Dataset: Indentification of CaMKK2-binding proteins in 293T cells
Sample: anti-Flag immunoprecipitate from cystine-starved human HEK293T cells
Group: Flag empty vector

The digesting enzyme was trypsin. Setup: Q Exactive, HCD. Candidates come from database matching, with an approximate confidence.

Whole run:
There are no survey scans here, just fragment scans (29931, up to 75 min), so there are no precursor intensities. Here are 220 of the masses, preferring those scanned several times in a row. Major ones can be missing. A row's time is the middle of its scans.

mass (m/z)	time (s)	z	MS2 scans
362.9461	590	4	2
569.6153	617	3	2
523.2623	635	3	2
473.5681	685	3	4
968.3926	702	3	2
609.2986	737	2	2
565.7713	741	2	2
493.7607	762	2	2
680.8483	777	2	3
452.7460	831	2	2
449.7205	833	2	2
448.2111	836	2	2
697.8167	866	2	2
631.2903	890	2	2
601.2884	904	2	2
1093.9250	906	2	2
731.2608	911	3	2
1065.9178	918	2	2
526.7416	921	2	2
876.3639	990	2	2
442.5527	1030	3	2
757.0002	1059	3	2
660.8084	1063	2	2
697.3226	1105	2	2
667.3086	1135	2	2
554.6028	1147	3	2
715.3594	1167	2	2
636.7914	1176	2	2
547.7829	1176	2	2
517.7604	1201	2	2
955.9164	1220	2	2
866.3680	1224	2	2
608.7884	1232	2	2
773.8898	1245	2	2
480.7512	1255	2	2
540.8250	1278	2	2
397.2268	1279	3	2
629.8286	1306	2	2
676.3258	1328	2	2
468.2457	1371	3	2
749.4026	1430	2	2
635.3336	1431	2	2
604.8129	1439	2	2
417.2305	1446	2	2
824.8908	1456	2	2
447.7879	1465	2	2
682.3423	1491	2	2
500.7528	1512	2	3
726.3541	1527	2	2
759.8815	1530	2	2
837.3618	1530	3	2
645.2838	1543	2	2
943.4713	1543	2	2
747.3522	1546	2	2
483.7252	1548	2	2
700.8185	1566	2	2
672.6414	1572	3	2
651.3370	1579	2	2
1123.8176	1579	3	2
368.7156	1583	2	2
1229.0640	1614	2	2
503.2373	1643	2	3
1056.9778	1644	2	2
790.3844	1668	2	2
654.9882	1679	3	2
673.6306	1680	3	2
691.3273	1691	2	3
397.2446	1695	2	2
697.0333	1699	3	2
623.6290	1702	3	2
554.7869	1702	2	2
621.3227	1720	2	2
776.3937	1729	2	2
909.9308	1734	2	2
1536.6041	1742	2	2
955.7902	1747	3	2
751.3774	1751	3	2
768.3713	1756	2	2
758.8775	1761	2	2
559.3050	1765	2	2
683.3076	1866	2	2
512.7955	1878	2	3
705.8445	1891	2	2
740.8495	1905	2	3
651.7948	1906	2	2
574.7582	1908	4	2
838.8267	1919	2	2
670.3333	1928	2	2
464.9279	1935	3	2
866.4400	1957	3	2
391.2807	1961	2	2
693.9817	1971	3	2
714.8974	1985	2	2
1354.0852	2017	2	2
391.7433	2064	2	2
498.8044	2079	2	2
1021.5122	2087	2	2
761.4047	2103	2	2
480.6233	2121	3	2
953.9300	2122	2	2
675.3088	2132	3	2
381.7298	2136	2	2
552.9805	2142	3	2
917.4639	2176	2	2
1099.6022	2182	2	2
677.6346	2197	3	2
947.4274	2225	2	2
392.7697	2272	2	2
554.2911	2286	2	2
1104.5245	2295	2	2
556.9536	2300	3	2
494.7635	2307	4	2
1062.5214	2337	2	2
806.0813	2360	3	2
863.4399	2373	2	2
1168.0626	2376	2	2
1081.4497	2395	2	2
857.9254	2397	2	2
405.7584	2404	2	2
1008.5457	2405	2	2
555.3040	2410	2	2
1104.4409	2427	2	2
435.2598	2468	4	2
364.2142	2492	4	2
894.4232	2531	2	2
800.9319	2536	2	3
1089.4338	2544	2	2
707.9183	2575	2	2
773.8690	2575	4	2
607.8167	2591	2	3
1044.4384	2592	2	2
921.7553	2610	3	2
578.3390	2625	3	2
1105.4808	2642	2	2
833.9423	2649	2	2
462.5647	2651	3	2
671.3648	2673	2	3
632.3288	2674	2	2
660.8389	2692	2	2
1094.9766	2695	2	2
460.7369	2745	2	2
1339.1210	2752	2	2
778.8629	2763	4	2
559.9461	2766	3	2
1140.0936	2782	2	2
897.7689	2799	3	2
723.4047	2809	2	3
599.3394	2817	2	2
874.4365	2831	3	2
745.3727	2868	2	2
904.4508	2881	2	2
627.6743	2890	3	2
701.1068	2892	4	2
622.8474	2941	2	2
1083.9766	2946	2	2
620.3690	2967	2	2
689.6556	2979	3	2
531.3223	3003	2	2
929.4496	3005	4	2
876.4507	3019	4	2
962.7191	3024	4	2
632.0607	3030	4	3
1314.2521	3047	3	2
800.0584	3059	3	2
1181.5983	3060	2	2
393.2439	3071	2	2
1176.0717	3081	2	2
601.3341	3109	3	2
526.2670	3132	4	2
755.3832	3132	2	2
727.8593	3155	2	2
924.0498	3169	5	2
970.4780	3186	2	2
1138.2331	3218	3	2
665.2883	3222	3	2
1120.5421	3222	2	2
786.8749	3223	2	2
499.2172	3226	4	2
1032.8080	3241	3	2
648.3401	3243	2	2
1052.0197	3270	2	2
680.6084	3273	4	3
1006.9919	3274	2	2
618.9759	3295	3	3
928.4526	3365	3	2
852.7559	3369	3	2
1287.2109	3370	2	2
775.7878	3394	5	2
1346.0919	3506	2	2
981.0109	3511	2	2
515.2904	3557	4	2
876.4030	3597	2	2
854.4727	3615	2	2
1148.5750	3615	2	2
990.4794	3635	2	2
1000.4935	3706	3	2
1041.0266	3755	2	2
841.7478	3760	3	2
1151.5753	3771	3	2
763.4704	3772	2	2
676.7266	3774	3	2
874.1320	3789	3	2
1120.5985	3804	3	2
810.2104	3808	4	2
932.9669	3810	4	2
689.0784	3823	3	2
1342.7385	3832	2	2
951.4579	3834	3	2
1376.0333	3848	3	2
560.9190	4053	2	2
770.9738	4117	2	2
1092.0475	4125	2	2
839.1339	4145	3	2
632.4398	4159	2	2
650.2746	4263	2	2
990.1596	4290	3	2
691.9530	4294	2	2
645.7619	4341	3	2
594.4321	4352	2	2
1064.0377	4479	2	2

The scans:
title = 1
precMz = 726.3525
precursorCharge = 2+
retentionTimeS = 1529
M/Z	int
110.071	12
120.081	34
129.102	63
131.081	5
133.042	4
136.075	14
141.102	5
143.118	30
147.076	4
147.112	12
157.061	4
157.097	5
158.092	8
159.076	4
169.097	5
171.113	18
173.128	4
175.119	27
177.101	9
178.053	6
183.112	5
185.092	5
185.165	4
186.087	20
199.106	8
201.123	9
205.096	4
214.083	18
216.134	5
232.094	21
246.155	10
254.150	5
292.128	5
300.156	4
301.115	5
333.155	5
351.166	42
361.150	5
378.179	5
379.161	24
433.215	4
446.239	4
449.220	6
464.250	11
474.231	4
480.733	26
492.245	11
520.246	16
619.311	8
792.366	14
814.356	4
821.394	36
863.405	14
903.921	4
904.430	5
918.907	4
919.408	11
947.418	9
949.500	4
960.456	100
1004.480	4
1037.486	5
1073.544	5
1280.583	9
Sequences that fit:
  SSGFLPASQQAC[Carbamidomethyl]AK (confidence 0.99)
Identified fragments: {"147.112": "y1", "378.179": "y3", "449.220": "y4", "792.366": "y7", "863.405": "y8", "960.456": "y9", "480.733": "y9(2+)", "1073.544": "y10", "232.094": "b3", "379.161": "b4", "492.245": "b5", "129.102": "y1-18", "201.123": "y2-17", "157.061": "b2-18", "214.083": "b3-18", "361.150": "b4-18", "474.231": "b5-18", "147.076": "a2", "351.166": "a4", "464.250": "a5", "292.128": "int(SGF)", "120.081": "Imm-F", "133.042": "Imm-C(cam)"}

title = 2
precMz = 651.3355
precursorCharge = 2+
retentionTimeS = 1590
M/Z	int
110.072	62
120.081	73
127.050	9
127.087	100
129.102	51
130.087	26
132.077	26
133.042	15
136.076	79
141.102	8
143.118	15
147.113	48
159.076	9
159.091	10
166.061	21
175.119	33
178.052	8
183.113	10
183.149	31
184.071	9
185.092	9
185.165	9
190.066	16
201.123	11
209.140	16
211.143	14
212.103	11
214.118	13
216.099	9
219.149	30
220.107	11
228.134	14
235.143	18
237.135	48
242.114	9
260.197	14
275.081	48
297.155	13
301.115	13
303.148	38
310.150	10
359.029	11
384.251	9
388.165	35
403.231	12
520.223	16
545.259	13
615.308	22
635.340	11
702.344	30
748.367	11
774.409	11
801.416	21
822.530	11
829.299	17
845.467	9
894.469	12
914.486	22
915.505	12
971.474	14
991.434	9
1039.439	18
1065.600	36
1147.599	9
Sequences that fit:
  NC[Carbamidomethyl]IIVSPDAGGAK (confidence 0.90)
Identified fragments: {"147.113": "y1", "403.231": "y5", "615.308": "y7", "702.344": "y8", "801.416": "y9", "914.486": "y10", "275.081": "b2", "388.165": "b3", "129.102": "y1-18", "130.087": "y1-17", "201.123": "y2-17", "133.042": "Imm-C(cam)"}

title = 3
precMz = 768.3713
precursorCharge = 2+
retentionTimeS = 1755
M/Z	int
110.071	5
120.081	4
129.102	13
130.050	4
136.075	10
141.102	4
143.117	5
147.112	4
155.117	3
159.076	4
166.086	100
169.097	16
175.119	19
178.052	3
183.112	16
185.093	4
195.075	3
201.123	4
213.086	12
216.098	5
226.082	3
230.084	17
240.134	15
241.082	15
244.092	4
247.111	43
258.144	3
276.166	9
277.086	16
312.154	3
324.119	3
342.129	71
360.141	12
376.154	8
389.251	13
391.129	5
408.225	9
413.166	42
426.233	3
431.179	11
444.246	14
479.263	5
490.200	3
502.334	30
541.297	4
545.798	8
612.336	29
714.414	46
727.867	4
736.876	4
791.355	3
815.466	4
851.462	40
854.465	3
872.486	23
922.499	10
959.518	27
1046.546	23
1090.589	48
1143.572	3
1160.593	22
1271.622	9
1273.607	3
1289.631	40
Sequences that fit:
  VM[Oxidation]ENSSGTPDILTR (confidence 0.99)
Identified fragments: {"175.119": "y1", "276.166": "y2", "389.251": "y3", "502.334": "y4", "714.414": "y6", "815.466": "y7", "872.486": "y8", "959.518": "y9", "1046.546": "y10", "1160.593": "y11", "1289.631": "y12", "247.111": "b2", "376.154": "b3", "490.200": "b4", "854.465": "y8-18", "1143.572": "y11-17", "1271.622": "y12-18", "183.112": "b2-64", "312.154": "b3-64", "391.129": "int(M[Oxidation]EN)"}

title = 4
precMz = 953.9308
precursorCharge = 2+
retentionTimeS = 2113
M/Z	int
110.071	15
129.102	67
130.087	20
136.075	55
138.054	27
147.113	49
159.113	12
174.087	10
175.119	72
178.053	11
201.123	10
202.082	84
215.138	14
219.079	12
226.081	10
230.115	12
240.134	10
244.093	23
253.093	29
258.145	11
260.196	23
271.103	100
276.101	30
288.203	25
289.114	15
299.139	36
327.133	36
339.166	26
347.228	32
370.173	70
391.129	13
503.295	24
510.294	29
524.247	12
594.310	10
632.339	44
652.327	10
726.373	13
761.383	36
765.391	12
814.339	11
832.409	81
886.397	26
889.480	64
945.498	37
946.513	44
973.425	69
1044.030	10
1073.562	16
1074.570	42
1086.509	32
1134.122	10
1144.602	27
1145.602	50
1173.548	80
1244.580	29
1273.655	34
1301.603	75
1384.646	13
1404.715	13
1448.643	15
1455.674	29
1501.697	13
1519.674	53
Sequences that fit:
  NSSVAM[Oxidation]GASLSC[Carbamidomethyl]SEYSLK (confidence 0.99)
Identified fragments: {"147.113": "y1", "260.196": "y2", "347.228": "y3", "510.294": "y4", "886.397": "y7", "973.425": "y8", "1086.509": "y9", "1173.548": "y10", "1244.580": "y11", "1301.603": "y12", "1448.643": "y13", "1519.674": "y14", "202.082": "b2", "289.114": "b3", "129.102": "y1-18", "130.087": "y1-17", "1384.646": "y13-64", "1455.674": "y14-64", "271.103": "b3-18", "370.173": "b4-18", "174.087": "a2", "201.123": "int(SL)", "219.079": "int(AM[Oxidation])", "240.134": "int(SVA-18)", "258.145": "int(SVA)", "276.101": "int(AM[Oxidation]G)", "136.075": "Imm-Y"}

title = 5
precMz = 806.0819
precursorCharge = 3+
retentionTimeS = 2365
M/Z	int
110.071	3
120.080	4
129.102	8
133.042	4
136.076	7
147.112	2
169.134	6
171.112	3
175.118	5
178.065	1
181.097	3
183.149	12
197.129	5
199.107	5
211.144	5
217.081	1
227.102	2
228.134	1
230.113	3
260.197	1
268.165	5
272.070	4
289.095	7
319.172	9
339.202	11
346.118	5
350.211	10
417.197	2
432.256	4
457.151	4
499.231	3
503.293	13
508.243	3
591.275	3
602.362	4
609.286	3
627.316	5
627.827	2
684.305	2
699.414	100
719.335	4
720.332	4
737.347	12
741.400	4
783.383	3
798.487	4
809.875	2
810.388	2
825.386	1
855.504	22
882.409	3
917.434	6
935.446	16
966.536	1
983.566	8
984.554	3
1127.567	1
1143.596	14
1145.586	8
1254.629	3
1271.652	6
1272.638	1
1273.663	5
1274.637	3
Sequences that fit:
  KSEYTQPTPIQC[Carbamidomethyl]QGVPVALSGR (confidence 0.99)
Identified fragments: {"175.118": "y1", "319.172": "y3", "432.256": "y4", "503.293": "y5", "602.362": "y6", "699.414": "y7", "350.211": "y7(2+)", "798.487": "y8", "855.504": "y9", "983.566": "y10", "1143.596": "y11", "1271.652": "y12", "741.400": "y14(2+)", "508.243": "b4", "609.286": "b5", "737.347": "b6", "935.446": "b8", "1145.586": "b10", "809.875": "b14(2+)", "966.536": "y10-17", "1254.629": "y12-17", "199.107": "b2-17", "591.275": "b5-18", "719.335": "b6-18", "917.434": "b8-18", "1127.567": "b10-18", "169.134": "int(VP-28)", "171.112": "int(VA)", "183.149": "int(PI-28)", "197.129": "int(VP)", "211.144": "int(PI)", "217.081": "int(SE)", "230.113": "int(TQ)", "268.165": "int(PVA)", "289.095": "int(QC[Carbamidomethyl])", "339.202": "int(PIQ)", "346.118": "int(C[Carbamidomethyl]QG)", "499.231": "int(PIQC[Carbamidomethyl])", "133.042": "Imm-C(cam)", "136.076": "Imm-Y"}

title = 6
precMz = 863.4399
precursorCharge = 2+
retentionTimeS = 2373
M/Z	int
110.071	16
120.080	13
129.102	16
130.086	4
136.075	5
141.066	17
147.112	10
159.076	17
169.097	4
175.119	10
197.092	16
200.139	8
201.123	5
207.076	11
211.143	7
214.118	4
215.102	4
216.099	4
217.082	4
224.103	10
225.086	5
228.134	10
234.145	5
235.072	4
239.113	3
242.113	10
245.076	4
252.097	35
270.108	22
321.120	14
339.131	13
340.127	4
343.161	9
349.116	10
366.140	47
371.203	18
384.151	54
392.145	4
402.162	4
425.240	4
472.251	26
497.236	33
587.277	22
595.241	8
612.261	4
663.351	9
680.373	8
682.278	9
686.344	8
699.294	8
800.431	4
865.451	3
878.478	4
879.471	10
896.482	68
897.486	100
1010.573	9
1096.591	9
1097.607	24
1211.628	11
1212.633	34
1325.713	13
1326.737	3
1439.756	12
Sequences that fit:
  [Carbamidomethyl]-ETNLDSLPLVDTHSK (confidence 0.45)
  E[Carbamidomethyl]TNLDSLPLVDTHSK (confidence 0.25)
  another sequence or form (confidence 0.30)
These differ only in where the modification sits.
Identified fragments (best match): {"147.112": "y1", "234.145": "y2", "371.203": "y3", "472.251": "y4", "587.277": "y5", "686.344": "y6", "896.482": "y8", "1096.591": "y10", "1211.628": "y11", "402.162": "b3", "129.102": "y1-18", "130.086": "y1-17", "878.478": "y8-18", "270.108": "b2-18", "384.151": "b3-18", "497.236": "b4-18", "612.261": "b5-18", "699.294": "b6-18", "159.076": "a1", "343.161": "int(NLD)", "425.240": "int(PLVD)", "110.071": "Imm-H"}

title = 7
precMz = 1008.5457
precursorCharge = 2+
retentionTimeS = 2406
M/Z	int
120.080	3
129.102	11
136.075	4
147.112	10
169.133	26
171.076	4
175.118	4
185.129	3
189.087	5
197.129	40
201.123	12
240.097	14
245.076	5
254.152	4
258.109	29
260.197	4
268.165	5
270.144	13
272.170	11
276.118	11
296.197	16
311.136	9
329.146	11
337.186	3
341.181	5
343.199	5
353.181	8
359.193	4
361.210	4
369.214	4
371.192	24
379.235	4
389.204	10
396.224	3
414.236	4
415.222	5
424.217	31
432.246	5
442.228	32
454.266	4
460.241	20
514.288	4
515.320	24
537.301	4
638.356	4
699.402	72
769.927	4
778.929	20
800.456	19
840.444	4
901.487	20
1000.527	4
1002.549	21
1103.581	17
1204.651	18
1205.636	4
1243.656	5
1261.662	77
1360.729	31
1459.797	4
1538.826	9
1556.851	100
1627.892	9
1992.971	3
Sequences that fit:
  TSSLAPVVGTTTTTPSPSAIK (confidence 0.99)
Identified fragments: {"147.112": "y1", "260.197": "y2", "515.320": "y5", "699.402": "y7", "800.456": "y8", "901.487": "y9", "1002.549": "y10", "1103.581": "y11", "1204.651": "y12", "1261.662": "y13", "1360.729": "y14", "1459.797": "y15", "1556.851": "y16", "778.929": "y16(2+)", "1627.892": "y17", "189.087": "b2", "276.118": "b3", "389.204": "b4", "460.241": "b5", "129.102": "y1-18", "1243.656": "y13-18", "1538.826": "y16-18", "769.927": "y16-18(2+)", "171.076": "b2-18", "258.109": "b3-18", "371.192": "b4-18", "442.228": "b5-18", "638.356": "b7-18", "361.210": "a4", "432.246": "a5", "169.133": "int(PV-28)", "185.129": "int(LA)", "197.129": "int(PV)", "201.123": "int(SL)", "268.165": "int(APV)", "296.197": "int(PVV)", "359.193": "int(SSLA)", "369.214": "int(SLAP)", "454.266": "int(PVVGT)"}

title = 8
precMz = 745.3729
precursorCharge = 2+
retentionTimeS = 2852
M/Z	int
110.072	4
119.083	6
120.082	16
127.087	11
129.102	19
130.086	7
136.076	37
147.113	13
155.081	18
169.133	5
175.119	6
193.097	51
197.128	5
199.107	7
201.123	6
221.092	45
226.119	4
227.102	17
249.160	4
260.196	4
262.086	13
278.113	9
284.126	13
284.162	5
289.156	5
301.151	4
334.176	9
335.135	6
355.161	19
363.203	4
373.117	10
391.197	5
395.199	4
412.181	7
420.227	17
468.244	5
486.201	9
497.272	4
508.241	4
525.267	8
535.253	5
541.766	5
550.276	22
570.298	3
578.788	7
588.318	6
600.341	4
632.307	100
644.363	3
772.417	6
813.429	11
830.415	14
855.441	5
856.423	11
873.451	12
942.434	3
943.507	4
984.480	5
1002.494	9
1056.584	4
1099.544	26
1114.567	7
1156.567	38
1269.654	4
Sequences that fit:
  GYLGPEQLPDC[Carbamidomethyl]LK (confidence 0.99)
Identified fragments: {"147.113": "y1", "260.196": "y2", "420.227": "y3", "535.253": "y4", "632.307": "y5", "873.451": "y7", "1002.494": "y8", "1099.544": "y9", "550.276": "y9(2+)", "1156.567": "y10", "578.788": "y10(2+)", "1269.654": "y11", "221.092": "b2", "334.176": "b3", "391.197": "b4", "129.102": "y1-18", "130.086": "y1-17", "855.441": "y7-18", "856.423": "y7-17", "984.480": "y8-18", "541.766": "y9-17(2+)", "193.097": "a2", "363.203": "a4", "127.087": "int(GP-28)", "155.081": "int(GP)", "199.107": "int(PE-28)", "227.102": "int(PE)", "284.126": "int(GPE)", "355.161": "int(PEQ)", "373.117": "int(PDC[Carbamidomethyl])", "412.181": "int(GPEQ)", "468.244": "int(PEQL)", "486.201": "int(LPDC[Carbamidomethyl])", "136.076": "Imm-Y"}

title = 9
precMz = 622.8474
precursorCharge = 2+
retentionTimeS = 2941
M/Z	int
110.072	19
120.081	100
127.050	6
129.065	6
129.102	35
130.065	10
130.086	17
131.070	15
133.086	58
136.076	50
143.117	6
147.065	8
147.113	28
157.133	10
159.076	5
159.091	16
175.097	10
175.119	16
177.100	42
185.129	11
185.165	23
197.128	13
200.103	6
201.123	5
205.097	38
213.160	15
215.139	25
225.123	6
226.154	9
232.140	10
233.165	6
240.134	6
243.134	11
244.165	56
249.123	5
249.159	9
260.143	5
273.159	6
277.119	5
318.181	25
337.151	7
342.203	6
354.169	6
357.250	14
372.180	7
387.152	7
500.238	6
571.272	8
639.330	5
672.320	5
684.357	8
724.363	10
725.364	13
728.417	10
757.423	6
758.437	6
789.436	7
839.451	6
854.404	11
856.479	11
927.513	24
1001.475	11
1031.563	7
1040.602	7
Sequences that fit:
  GFLAQEELLPK (confidence 0.99)
Identified fragments: {"147.113": "y1", "244.165": "y2", "357.250": "y3", "728.417": "y6", "856.479": "y7", "927.513": "y8", "1040.602": "y9", "205.097": "b2", "318.181": "b3", "129.102": "y1-18", "130.086": "y1-17", "226.154": "y2-18", "839.451": "y7-17", "177.100": "a2", "387.152": "int(QEE)", "500.238": "int(QEEL)", "120.081": "Imm-F"}

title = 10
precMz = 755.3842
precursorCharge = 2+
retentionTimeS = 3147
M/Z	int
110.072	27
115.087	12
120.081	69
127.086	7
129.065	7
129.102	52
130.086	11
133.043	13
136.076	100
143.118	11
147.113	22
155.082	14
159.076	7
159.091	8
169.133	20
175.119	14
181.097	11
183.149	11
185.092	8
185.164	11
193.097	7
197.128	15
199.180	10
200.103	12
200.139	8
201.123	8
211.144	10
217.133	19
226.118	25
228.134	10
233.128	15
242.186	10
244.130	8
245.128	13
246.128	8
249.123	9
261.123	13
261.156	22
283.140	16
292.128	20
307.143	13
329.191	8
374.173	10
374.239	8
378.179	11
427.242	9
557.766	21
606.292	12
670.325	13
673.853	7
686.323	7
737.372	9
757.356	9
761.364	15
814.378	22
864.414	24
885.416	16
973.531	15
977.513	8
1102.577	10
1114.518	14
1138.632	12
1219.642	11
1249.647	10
Sequences that fit:
  YPFESAEAQLLNK (confidence 0.99)
Identified fragments: {"147.113": "y1", "261.156": "y2", "374.239": "y3", "973.531": "y9", "1102.577": "y10", "1249.647": "y11", "673.853": "y12(2+)", "261.123": "b2", "129.102": "y1-18", "130.086": "y1-17", "244.130": "y2-17", "233.128": "a2", "374.173": "int(PFE)", "120.081": "Imm-F", "136.076": "Imm-Y"}

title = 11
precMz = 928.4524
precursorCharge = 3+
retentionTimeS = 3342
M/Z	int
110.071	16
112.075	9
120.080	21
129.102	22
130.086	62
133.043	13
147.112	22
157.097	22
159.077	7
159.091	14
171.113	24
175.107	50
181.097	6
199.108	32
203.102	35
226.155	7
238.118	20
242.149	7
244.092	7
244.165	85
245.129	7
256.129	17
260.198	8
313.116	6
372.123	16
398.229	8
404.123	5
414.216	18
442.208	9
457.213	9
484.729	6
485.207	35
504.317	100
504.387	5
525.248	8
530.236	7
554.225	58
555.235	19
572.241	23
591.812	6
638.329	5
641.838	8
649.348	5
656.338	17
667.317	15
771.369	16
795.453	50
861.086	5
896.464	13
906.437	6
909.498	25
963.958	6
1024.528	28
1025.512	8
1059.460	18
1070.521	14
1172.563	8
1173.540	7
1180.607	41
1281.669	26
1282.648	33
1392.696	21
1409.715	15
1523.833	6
Sequences that fit:
  TTPTGWTLDQC[Carbamidomethyl]IQTGVDNPGHPFIK (confidence 0.90)
Identified fragments: {"147.112": "y1", "260.198": "y2", "504.317": "y4", "795.453": "y7", "398.229": "y7(2+)", "909.498": "y8", "1024.528": "y9", "1180.607": "y11", "1281.669": "y12", "1409.715": "y13", "1070.521": "y19(2+)", "861.086": "y23(3+)", "203.102": "b2", "129.102": "y1-18", "130.086": "y1-17", "1392.696": "y13-17", "175.107": "a2", "157.097": "int(GV)", "159.077": "int(TG)", "171.113": "int(TP-28)", "181.097": "int(TP-18)", "199.108": "int(TP)", "238.118": "int(PTG-18)", "242.149": "int(IQ)", "244.092": "int(DQ)", "245.129": "int(PF)", "256.129": "int(PTG)", "404.123": "int(DQC[Carbamidomethyl])", "442.208": "int(PTGW)", "530.236": "int(QC[Carbamidomethyl]IQ)", "649.348": "int(PGHPFI)", "656.338": "int(PTGWTL)", "110.071": "Imm-H", "120.080": "Imm-F", "133.043": "Imm-C(cam)", "159.091": "Imm-W"}

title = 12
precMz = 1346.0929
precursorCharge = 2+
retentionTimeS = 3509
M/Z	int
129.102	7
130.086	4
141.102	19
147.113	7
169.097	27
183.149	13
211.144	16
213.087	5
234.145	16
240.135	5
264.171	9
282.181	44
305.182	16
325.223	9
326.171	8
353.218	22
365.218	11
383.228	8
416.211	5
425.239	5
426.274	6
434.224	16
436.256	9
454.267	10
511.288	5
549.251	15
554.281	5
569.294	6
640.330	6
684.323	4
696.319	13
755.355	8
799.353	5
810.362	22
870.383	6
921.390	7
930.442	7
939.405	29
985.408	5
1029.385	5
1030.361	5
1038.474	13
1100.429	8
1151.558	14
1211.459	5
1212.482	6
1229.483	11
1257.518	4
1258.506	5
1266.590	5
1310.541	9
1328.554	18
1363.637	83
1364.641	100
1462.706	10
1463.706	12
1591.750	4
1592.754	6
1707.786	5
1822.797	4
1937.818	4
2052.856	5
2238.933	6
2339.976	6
Sequences that fit:
  APLATGEDDDDEVPDLVENFDEASK (confidence 0.99)
Identified fragments: {"147.113": "y1", "234.145": "y2", "305.182": "y3", "434.224": "y4", "549.251": "y5", "696.319": "y6", "810.362": "y7", "939.405": "y8", "1038.474": "y9", "1151.558": "y10", "1266.590": "y11", "1363.637": "y12", "1462.706": "y13", "1591.750": "y14", "169.097": "b2", "282.181": "b3", "353.218": "b4", "454.267": "b5", "511.288": "b6", "640.330": "b7", "755.355": "b8", "870.383": "b9", "985.408": "b10", "1100.429": "b11", "1229.483": "b12", "1328.554": "b13", "129.102": "y1-18", "130.086": "y1-17", "416.211": "y4-18", "921.390": "y8-18", "264.171": "b3-18", "436.256": "b5-18", "1211.459": "b12-18", "1310.541": "b13-18", "141.102": "a2", "325.223": "a4", "426.274": "a5", "183.149": "int(PL-28)", "211.144": "int(PL)", "213.087": "int(PD)", "326.171": "int(EVP)", "383.228": "int(PLAT)", "425.239": "int(VPDL)", "554.281": "int(PDLVE)", "569.294": "int(PLATGE)", "1364.641": "y12 M+1", "1463.706": "y13 M+1", "1592.754": "y14 M+1"}

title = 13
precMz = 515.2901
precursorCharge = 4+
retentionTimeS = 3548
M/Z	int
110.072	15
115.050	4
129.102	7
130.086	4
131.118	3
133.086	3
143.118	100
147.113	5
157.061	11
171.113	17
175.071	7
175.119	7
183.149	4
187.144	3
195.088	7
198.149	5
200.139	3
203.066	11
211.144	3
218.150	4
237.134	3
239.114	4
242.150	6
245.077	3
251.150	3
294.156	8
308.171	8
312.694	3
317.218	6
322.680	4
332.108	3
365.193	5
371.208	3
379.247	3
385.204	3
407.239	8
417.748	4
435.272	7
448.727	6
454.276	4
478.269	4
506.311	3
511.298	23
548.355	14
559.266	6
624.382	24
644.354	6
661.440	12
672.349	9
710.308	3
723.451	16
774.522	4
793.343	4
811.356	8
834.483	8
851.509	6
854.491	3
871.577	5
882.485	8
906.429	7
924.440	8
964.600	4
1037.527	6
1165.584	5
Sequences that fit:
  GLSDEQIHTILQVLGHVAK (confidence 0.99)
Identified fragments: {"147.113": "y1", "218.150": "y2", "317.218": "y3", "454.276": "y4", "511.298": "y5", "624.382": "y6", "312.694": "y6(2+)", "723.451": "y7", "851.509": "y8", "964.600": "y9", "171.113": "b2", "129.102": "y1-18", "130.086": "y1-17", "200.139": "y2-18", "834.483": "y8-17", "417.748": "y8-17(2+)", "143.118": "a2", "175.071": "int(SD-28)", "195.088": "int(GH)", "203.066": "int(SD)", "237.134": "int(HV)", "239.114": "int(HT)", "242.150": "int(QI)", "245.077": "int(DE)", "251.150": "int(IH)", "294.156": "int(GHV)", "308.171": "int(LGH)", "332.108": "int(SDE)", "365.193": "int(GHVA)", "407.239": "int(VLGH)", "110.072": "Imm-H"}
Apparently also in the isolation window: LREC[Carbamidomethyl]LPLIIFLR (3+), giving y1 175.119, y3 435.272, y4 548.355, b4 559.266, y5 661.440, b5 672.349, y6 774.522, y7 871.577, b7 882.485

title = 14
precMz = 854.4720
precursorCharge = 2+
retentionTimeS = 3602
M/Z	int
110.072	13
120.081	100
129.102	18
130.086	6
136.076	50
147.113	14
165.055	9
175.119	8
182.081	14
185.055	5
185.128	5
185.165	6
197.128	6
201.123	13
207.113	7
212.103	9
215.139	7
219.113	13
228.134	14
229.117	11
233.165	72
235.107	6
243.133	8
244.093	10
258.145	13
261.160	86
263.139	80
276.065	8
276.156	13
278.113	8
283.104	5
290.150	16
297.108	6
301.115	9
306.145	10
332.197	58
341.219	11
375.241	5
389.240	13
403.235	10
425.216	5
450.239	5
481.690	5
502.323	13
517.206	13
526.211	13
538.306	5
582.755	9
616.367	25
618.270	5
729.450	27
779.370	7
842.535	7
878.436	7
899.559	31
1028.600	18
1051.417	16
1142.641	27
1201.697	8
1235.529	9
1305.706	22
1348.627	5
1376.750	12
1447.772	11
Sequences that fit:
  LFAAYNEGIINLLEK (confidence 0.99)
Identified fragments: {"147.113": "y1", "276.156": "y2", "389.240": "y3", "502.323": "y4", "616.367": "y5", "729.450": "y6", "842.535": "y7", "899.559": "y8", "1028.600": "y9", "1142.641": "y10", "1305.706": "y11", "1376.750": "y12", "1447.772": "y13", "261.160": "b2", "332.197": "b3", "403.235": "b4", "129.102": "y1-18", "130.086": "y1-17", "258.145": "y2-18", "233.165": "a2", "375.241": "a4", "207.113": "int(AY-28)", "215.139": "int(LE-28)", "219.113": "int(FA)", "228.134": "int(IN)", "235.107": "int(AY)", "243.133": "int(LE)", "244.093": "int(NE)", "278.113": "int(YN)", "283.104": "int(NEG-18)", "290.150": "int(FAA)", "301.115": "int(NEG)", "306.145": "int(AAY)", "341.219": "int(IIN)", "120.081": "Imm-F", "136.076": "Imm-Y"}

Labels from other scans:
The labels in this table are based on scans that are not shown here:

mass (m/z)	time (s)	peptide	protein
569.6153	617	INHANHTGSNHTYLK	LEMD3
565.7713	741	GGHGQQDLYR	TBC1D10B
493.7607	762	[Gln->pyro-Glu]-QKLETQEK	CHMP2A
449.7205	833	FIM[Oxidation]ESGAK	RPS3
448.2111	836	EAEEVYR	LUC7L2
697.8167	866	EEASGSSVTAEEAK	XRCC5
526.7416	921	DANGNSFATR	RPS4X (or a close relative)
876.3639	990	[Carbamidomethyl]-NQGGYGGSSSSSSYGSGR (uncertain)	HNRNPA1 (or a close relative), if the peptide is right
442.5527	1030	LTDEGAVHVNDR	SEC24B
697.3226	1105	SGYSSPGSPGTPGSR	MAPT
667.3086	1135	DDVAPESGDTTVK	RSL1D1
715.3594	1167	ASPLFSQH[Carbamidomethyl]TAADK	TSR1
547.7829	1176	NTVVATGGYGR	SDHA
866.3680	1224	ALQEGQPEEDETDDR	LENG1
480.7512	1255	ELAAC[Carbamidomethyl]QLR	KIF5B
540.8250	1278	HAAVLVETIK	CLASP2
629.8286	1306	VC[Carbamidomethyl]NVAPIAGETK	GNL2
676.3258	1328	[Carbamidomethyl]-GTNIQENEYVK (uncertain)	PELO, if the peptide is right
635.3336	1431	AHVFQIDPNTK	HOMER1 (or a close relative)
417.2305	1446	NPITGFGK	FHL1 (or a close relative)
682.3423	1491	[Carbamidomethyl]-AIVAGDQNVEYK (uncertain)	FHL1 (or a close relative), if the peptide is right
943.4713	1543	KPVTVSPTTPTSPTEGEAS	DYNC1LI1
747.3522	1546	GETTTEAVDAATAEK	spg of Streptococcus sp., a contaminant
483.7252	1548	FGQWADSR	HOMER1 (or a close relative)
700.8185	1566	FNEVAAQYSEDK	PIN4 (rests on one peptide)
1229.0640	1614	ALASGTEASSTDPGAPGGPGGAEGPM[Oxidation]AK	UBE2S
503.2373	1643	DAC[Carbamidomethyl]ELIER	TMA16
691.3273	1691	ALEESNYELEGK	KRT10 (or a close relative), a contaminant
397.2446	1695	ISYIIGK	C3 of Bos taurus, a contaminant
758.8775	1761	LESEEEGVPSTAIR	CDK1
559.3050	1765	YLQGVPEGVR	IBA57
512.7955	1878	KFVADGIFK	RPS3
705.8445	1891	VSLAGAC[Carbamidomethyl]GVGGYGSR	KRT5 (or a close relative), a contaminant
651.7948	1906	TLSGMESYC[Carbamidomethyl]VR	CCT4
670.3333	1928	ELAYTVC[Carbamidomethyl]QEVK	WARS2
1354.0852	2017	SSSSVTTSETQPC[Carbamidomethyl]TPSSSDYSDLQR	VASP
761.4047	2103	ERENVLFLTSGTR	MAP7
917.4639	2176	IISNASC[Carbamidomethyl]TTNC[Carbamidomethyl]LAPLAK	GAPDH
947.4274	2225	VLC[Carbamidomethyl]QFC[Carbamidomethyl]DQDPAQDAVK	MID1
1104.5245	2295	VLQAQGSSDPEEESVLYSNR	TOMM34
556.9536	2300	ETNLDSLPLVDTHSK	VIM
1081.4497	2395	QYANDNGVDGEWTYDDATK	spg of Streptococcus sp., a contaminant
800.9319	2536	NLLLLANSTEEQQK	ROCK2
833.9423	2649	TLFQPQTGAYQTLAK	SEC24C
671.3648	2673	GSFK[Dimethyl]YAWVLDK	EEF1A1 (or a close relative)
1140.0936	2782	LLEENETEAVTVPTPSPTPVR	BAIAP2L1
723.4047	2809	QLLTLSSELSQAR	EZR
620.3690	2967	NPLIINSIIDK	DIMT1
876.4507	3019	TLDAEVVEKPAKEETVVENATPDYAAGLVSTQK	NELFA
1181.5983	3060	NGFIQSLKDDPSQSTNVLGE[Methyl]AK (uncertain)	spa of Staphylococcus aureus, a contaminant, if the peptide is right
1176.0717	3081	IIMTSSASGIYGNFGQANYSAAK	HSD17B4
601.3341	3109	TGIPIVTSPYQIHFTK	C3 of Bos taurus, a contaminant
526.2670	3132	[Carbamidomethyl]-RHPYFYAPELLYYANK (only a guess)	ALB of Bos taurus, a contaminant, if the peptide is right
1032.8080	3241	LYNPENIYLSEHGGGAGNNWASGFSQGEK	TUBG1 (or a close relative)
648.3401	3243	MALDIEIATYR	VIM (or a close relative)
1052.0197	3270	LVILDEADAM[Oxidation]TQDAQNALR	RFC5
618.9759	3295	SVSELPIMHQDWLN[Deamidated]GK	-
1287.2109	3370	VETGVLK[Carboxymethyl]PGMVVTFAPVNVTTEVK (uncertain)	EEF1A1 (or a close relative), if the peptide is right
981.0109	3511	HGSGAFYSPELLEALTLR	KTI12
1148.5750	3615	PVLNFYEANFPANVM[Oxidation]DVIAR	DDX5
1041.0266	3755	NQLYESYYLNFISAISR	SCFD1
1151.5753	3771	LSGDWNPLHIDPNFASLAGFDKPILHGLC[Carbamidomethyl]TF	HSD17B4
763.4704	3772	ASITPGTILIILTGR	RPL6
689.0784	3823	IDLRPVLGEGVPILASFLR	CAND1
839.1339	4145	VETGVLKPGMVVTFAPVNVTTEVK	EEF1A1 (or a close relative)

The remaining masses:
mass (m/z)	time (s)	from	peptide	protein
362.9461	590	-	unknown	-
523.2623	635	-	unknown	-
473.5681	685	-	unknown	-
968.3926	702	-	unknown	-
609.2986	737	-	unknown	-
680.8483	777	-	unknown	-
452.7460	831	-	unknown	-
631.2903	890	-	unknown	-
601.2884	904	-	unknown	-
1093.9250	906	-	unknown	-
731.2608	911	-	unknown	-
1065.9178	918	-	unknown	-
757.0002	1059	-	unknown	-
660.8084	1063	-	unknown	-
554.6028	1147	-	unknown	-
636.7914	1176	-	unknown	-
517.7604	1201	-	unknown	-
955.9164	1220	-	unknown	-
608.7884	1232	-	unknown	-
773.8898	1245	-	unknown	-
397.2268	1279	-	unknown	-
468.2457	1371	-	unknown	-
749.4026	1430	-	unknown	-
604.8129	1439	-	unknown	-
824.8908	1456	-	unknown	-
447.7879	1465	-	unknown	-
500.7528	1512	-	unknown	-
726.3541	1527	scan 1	SSGFLPASQQAC[Carbamidomethyl]AK	TMEM214
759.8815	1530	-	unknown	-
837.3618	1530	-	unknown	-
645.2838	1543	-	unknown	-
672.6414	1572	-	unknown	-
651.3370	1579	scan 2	NC[Carbamidomethyl]IIVSPDAGGAK	PRPS2 (or a close relative)
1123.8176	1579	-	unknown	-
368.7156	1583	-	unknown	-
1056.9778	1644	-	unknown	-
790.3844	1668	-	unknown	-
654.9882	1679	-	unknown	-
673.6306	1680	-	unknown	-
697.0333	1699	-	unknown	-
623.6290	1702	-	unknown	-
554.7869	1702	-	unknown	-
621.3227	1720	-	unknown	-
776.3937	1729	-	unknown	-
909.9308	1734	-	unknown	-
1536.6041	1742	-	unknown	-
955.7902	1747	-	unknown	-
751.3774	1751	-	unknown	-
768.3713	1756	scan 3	VM[Oxidation]ENSSGTPDILTR	AURKB
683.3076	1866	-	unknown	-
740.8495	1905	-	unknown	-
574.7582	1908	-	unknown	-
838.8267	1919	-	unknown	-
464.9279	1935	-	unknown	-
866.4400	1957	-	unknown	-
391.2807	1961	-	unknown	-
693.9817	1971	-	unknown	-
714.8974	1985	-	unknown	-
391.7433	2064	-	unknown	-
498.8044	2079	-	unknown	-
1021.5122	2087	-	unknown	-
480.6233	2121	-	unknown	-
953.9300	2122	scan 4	NSSVAM[Oxidation]GASLSC[Carbamidomethyl]SEYSLK	CUTC
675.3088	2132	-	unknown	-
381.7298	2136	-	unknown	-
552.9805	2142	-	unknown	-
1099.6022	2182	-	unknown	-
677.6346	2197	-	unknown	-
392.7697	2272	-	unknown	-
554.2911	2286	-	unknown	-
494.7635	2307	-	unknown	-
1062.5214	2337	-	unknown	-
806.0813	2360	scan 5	KSEYTQPTPIQC[Carbamidomethyl]QGVPVALSGR	DDX42
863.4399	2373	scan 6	[Carbamidomethyl]-ETNLDSLPLVDTHSK (only a guess)	VIM, if the peptide is right
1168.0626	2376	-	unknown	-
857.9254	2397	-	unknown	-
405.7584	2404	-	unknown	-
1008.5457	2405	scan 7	TSSLAPVVGTTTTTPSPSAIK	PRCC
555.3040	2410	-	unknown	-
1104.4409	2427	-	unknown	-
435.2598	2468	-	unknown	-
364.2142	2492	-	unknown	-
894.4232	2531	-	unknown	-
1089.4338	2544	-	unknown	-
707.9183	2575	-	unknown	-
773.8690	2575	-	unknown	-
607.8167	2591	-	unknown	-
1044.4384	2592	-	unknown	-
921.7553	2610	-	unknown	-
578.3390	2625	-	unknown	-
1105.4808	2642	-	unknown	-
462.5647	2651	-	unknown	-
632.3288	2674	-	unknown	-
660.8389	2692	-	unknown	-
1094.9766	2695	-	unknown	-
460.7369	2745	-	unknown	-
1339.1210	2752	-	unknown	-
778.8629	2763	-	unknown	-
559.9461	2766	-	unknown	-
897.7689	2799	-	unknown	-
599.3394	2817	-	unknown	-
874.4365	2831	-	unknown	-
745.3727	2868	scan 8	GYLGPEQLPDC[Carbamidomethyl]LK	MDH2
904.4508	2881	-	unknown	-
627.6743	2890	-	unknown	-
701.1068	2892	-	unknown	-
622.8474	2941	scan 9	GFLAQEELLPK	NF2
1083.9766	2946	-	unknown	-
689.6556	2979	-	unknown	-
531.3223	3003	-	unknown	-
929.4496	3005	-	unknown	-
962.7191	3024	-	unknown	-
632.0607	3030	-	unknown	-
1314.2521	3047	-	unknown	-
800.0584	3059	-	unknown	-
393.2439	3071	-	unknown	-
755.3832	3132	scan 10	YPFESAEAQLLNK	RRM1
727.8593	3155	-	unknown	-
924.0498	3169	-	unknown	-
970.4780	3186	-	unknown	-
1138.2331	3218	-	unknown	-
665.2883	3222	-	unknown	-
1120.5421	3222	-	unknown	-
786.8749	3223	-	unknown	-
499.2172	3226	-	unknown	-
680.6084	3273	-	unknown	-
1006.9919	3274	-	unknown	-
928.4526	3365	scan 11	TTPTGWTLDQC[Carbamidomethyl]IQTGVDNPGHPFIK	CKMT1A
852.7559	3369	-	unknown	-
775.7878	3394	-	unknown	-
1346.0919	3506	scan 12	APLATGEDDDDEVPDLVENFDEASK	BTF3
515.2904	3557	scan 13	GLSDEQIHTILQVLGHVAK	RNF25
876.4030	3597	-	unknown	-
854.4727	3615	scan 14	LFAAYNEGIINLLEK	PICALM
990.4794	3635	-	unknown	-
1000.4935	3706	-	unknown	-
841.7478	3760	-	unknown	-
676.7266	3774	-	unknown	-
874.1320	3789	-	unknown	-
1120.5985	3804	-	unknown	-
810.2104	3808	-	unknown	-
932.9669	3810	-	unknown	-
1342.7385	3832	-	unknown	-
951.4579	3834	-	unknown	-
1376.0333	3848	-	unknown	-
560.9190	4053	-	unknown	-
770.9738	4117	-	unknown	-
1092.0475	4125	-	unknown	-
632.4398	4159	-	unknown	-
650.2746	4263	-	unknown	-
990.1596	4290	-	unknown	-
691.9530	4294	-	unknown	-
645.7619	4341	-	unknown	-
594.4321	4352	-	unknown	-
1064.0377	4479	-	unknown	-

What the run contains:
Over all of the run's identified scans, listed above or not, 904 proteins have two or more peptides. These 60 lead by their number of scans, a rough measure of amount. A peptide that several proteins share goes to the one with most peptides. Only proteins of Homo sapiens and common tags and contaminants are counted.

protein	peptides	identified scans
Elongation factor 1-alpha 1 (EEF1A1, P68104) (or a close relative)	48	251
Vimentin (VIM, P08670)	54	176
Albumin (ALB, P02769, Bos taurus), a common contaminant	47	100
Keratin, type II cytoskeletal 1 (KRT1, P04264), a common contaminant	39	92
Small ribosomal subunit protein uS3 (RPS3, P23396)	27	85
ATP-binding cassette sub-family F member 2 (ABCF2, Q9UG63)	32	73
Keratin, type I cytoskeletal 10 (KRT10, P13645), a common contaminant	33	72
Moesin (MSN, P26038)	41	70
T-complex protein 1 subunit delta (CCT4, P50991)	33	64
Peroxisomal multifunctional enzyme type 2 (HSD17B4, P51659)	37	59
Keratin, type I cytoskeletal 9 (KRT9, P35527), a common contaminant	33	56
Eukaryotic peptide chain release factor subunit 1 (ETF1, P62495)	26	56
Keratin, type II cytoskeletal 2 epidermal (KRT2, P35908), a common contaminant	43	55
Cullin-associated NEDD8-dissociated protein 1 (CAND1, Q86VP6)	38	54
Ezrin (EZR, P15311)	28	53
Microtubule-associated protein 4 (MAP4, P27816)	35	52
Mitochondrial import receptor subunit TOM34 (TOMM34, Q15785)	24	51
Protein enabled homolog (ENAH, Q8N8S7)	22	47
Immunoglobulin G-binding protein A (spa, P38507, Staphylococcus aureus), a common contaminant	21	46
Heat shock 70 kDa protein 1A (HSPA1A, P0DMV8)	26	45
Protein RCC2 (RCC2, Q9P258)	23	45
Immunoglobulin G-binding protein G (spg, P06654, Streptococcus sp.), a common contaminant	16	44
Coiled-coil and C2 domain-containing protein 1A (CC2D1A, Q6P1N0)	33	43
Rho-associated protein kinase 2 (ROCK2, O75116)	36	42
Serine/threonine-protein kinase N2 (PKN2, Q16513)	34	40
Cullin-1 (CUL1, Q13616)	32	39
ATP-binding cassette sub-family E member 1 (ABCE1, P61221)	27	38
Heat shock cognate 71 kDa protein (HSPA8, P11142)	23	38
Small ribosomal subunit protein eS4, X isoform (RPS4X, P62701)	15	38
Uracil-DNA glycosylase (UNG, P13051)	18	37
Ubiquitin carboxyl-terminal hydrolase 8 (USP8, P40818)	29	36
Ribosome maturation protein SBDS (SBDS, Q9Y3A5)	20	36
Small ribosomal subunit protein eS7 (RPS7, P62081)	14	36
Pigment epithelium-derived factor (SERPINF1, Q95121, Bos taurus), a common contaminant	19	34
Small ribosomal subunit protein uS7 (RPS5, P46782)	13	34
Transcription elongation regulator 1 (TCERG1, O14776)	26	32
Calcyclin-binding protein (CACYBP, Q9HB71)	17	32
Malate dehydrogenase, mitochondrial (MDH2, P40926)	15	32
Rho GTPase-activating protein 8 (ARHGAP8, P85298)	18	31
Probable ATP-dependent RNA helicase DDX5 (DDX5, P17844)	23	30
Stress-70 protein, mitochondrial (HSPA9, P38646)	21	30
Radixin (RDX, P35241)	21	30
Developmentally-regulated GTP-binding protein 1 (DRG1, Q9Y295)	20	30
Protein pelota homolog (PELO, Q9BRX2)	16	30
Iron-sulfur cluster assembly factor IBA57, mitochondrial (IBA57, Q5T440)	14	30
Cytoplasmic dynein 1 heavy chain 1 (DYNC1H1, Q14204)	28	29
Parafibromin (CDC73, Q6P1J9)	24	29
DNA replication licensing factor MCM3 (MCM3, P25205)	26	28
Protein KTI12 homolog (KTI12, Q96EK9)	21	28
Flap endonuclease 1 (FEN1, P39748)	15	28
Nascent polypeptide-associated complex subunit alpha (NACA, Q13765)	8	28
DNA replication licensing factor MCM5 (MCM5, P33992)	24	27
28S rRNA (cytosine-C(5))-methyltransferase (NSUN5, Q96P11)	23	27
Isoform 1 of Four and a half LIM domains protein 1 (FHL1, Q13642-1) (or a close relative)	15	26
Apoptosis inhibitor 5 (API5, Q9BZZ5)	13	26
Protein regulator of cytokinesis 1 (PRC1, O43663)	24	25
Pre-rRNA-processing protein TSR1 homolog (TSR1, Q2NL82)	20	25
DNA repair nuclease/redox regulator APEX1 (APEX1, P27695)	15	25
ATP-dependent RNA helicase DDX42 (DDX42, Q86XP3)	20	24
Transmembrane protein 214 (TMEM214, Q6NUQ4)	18	24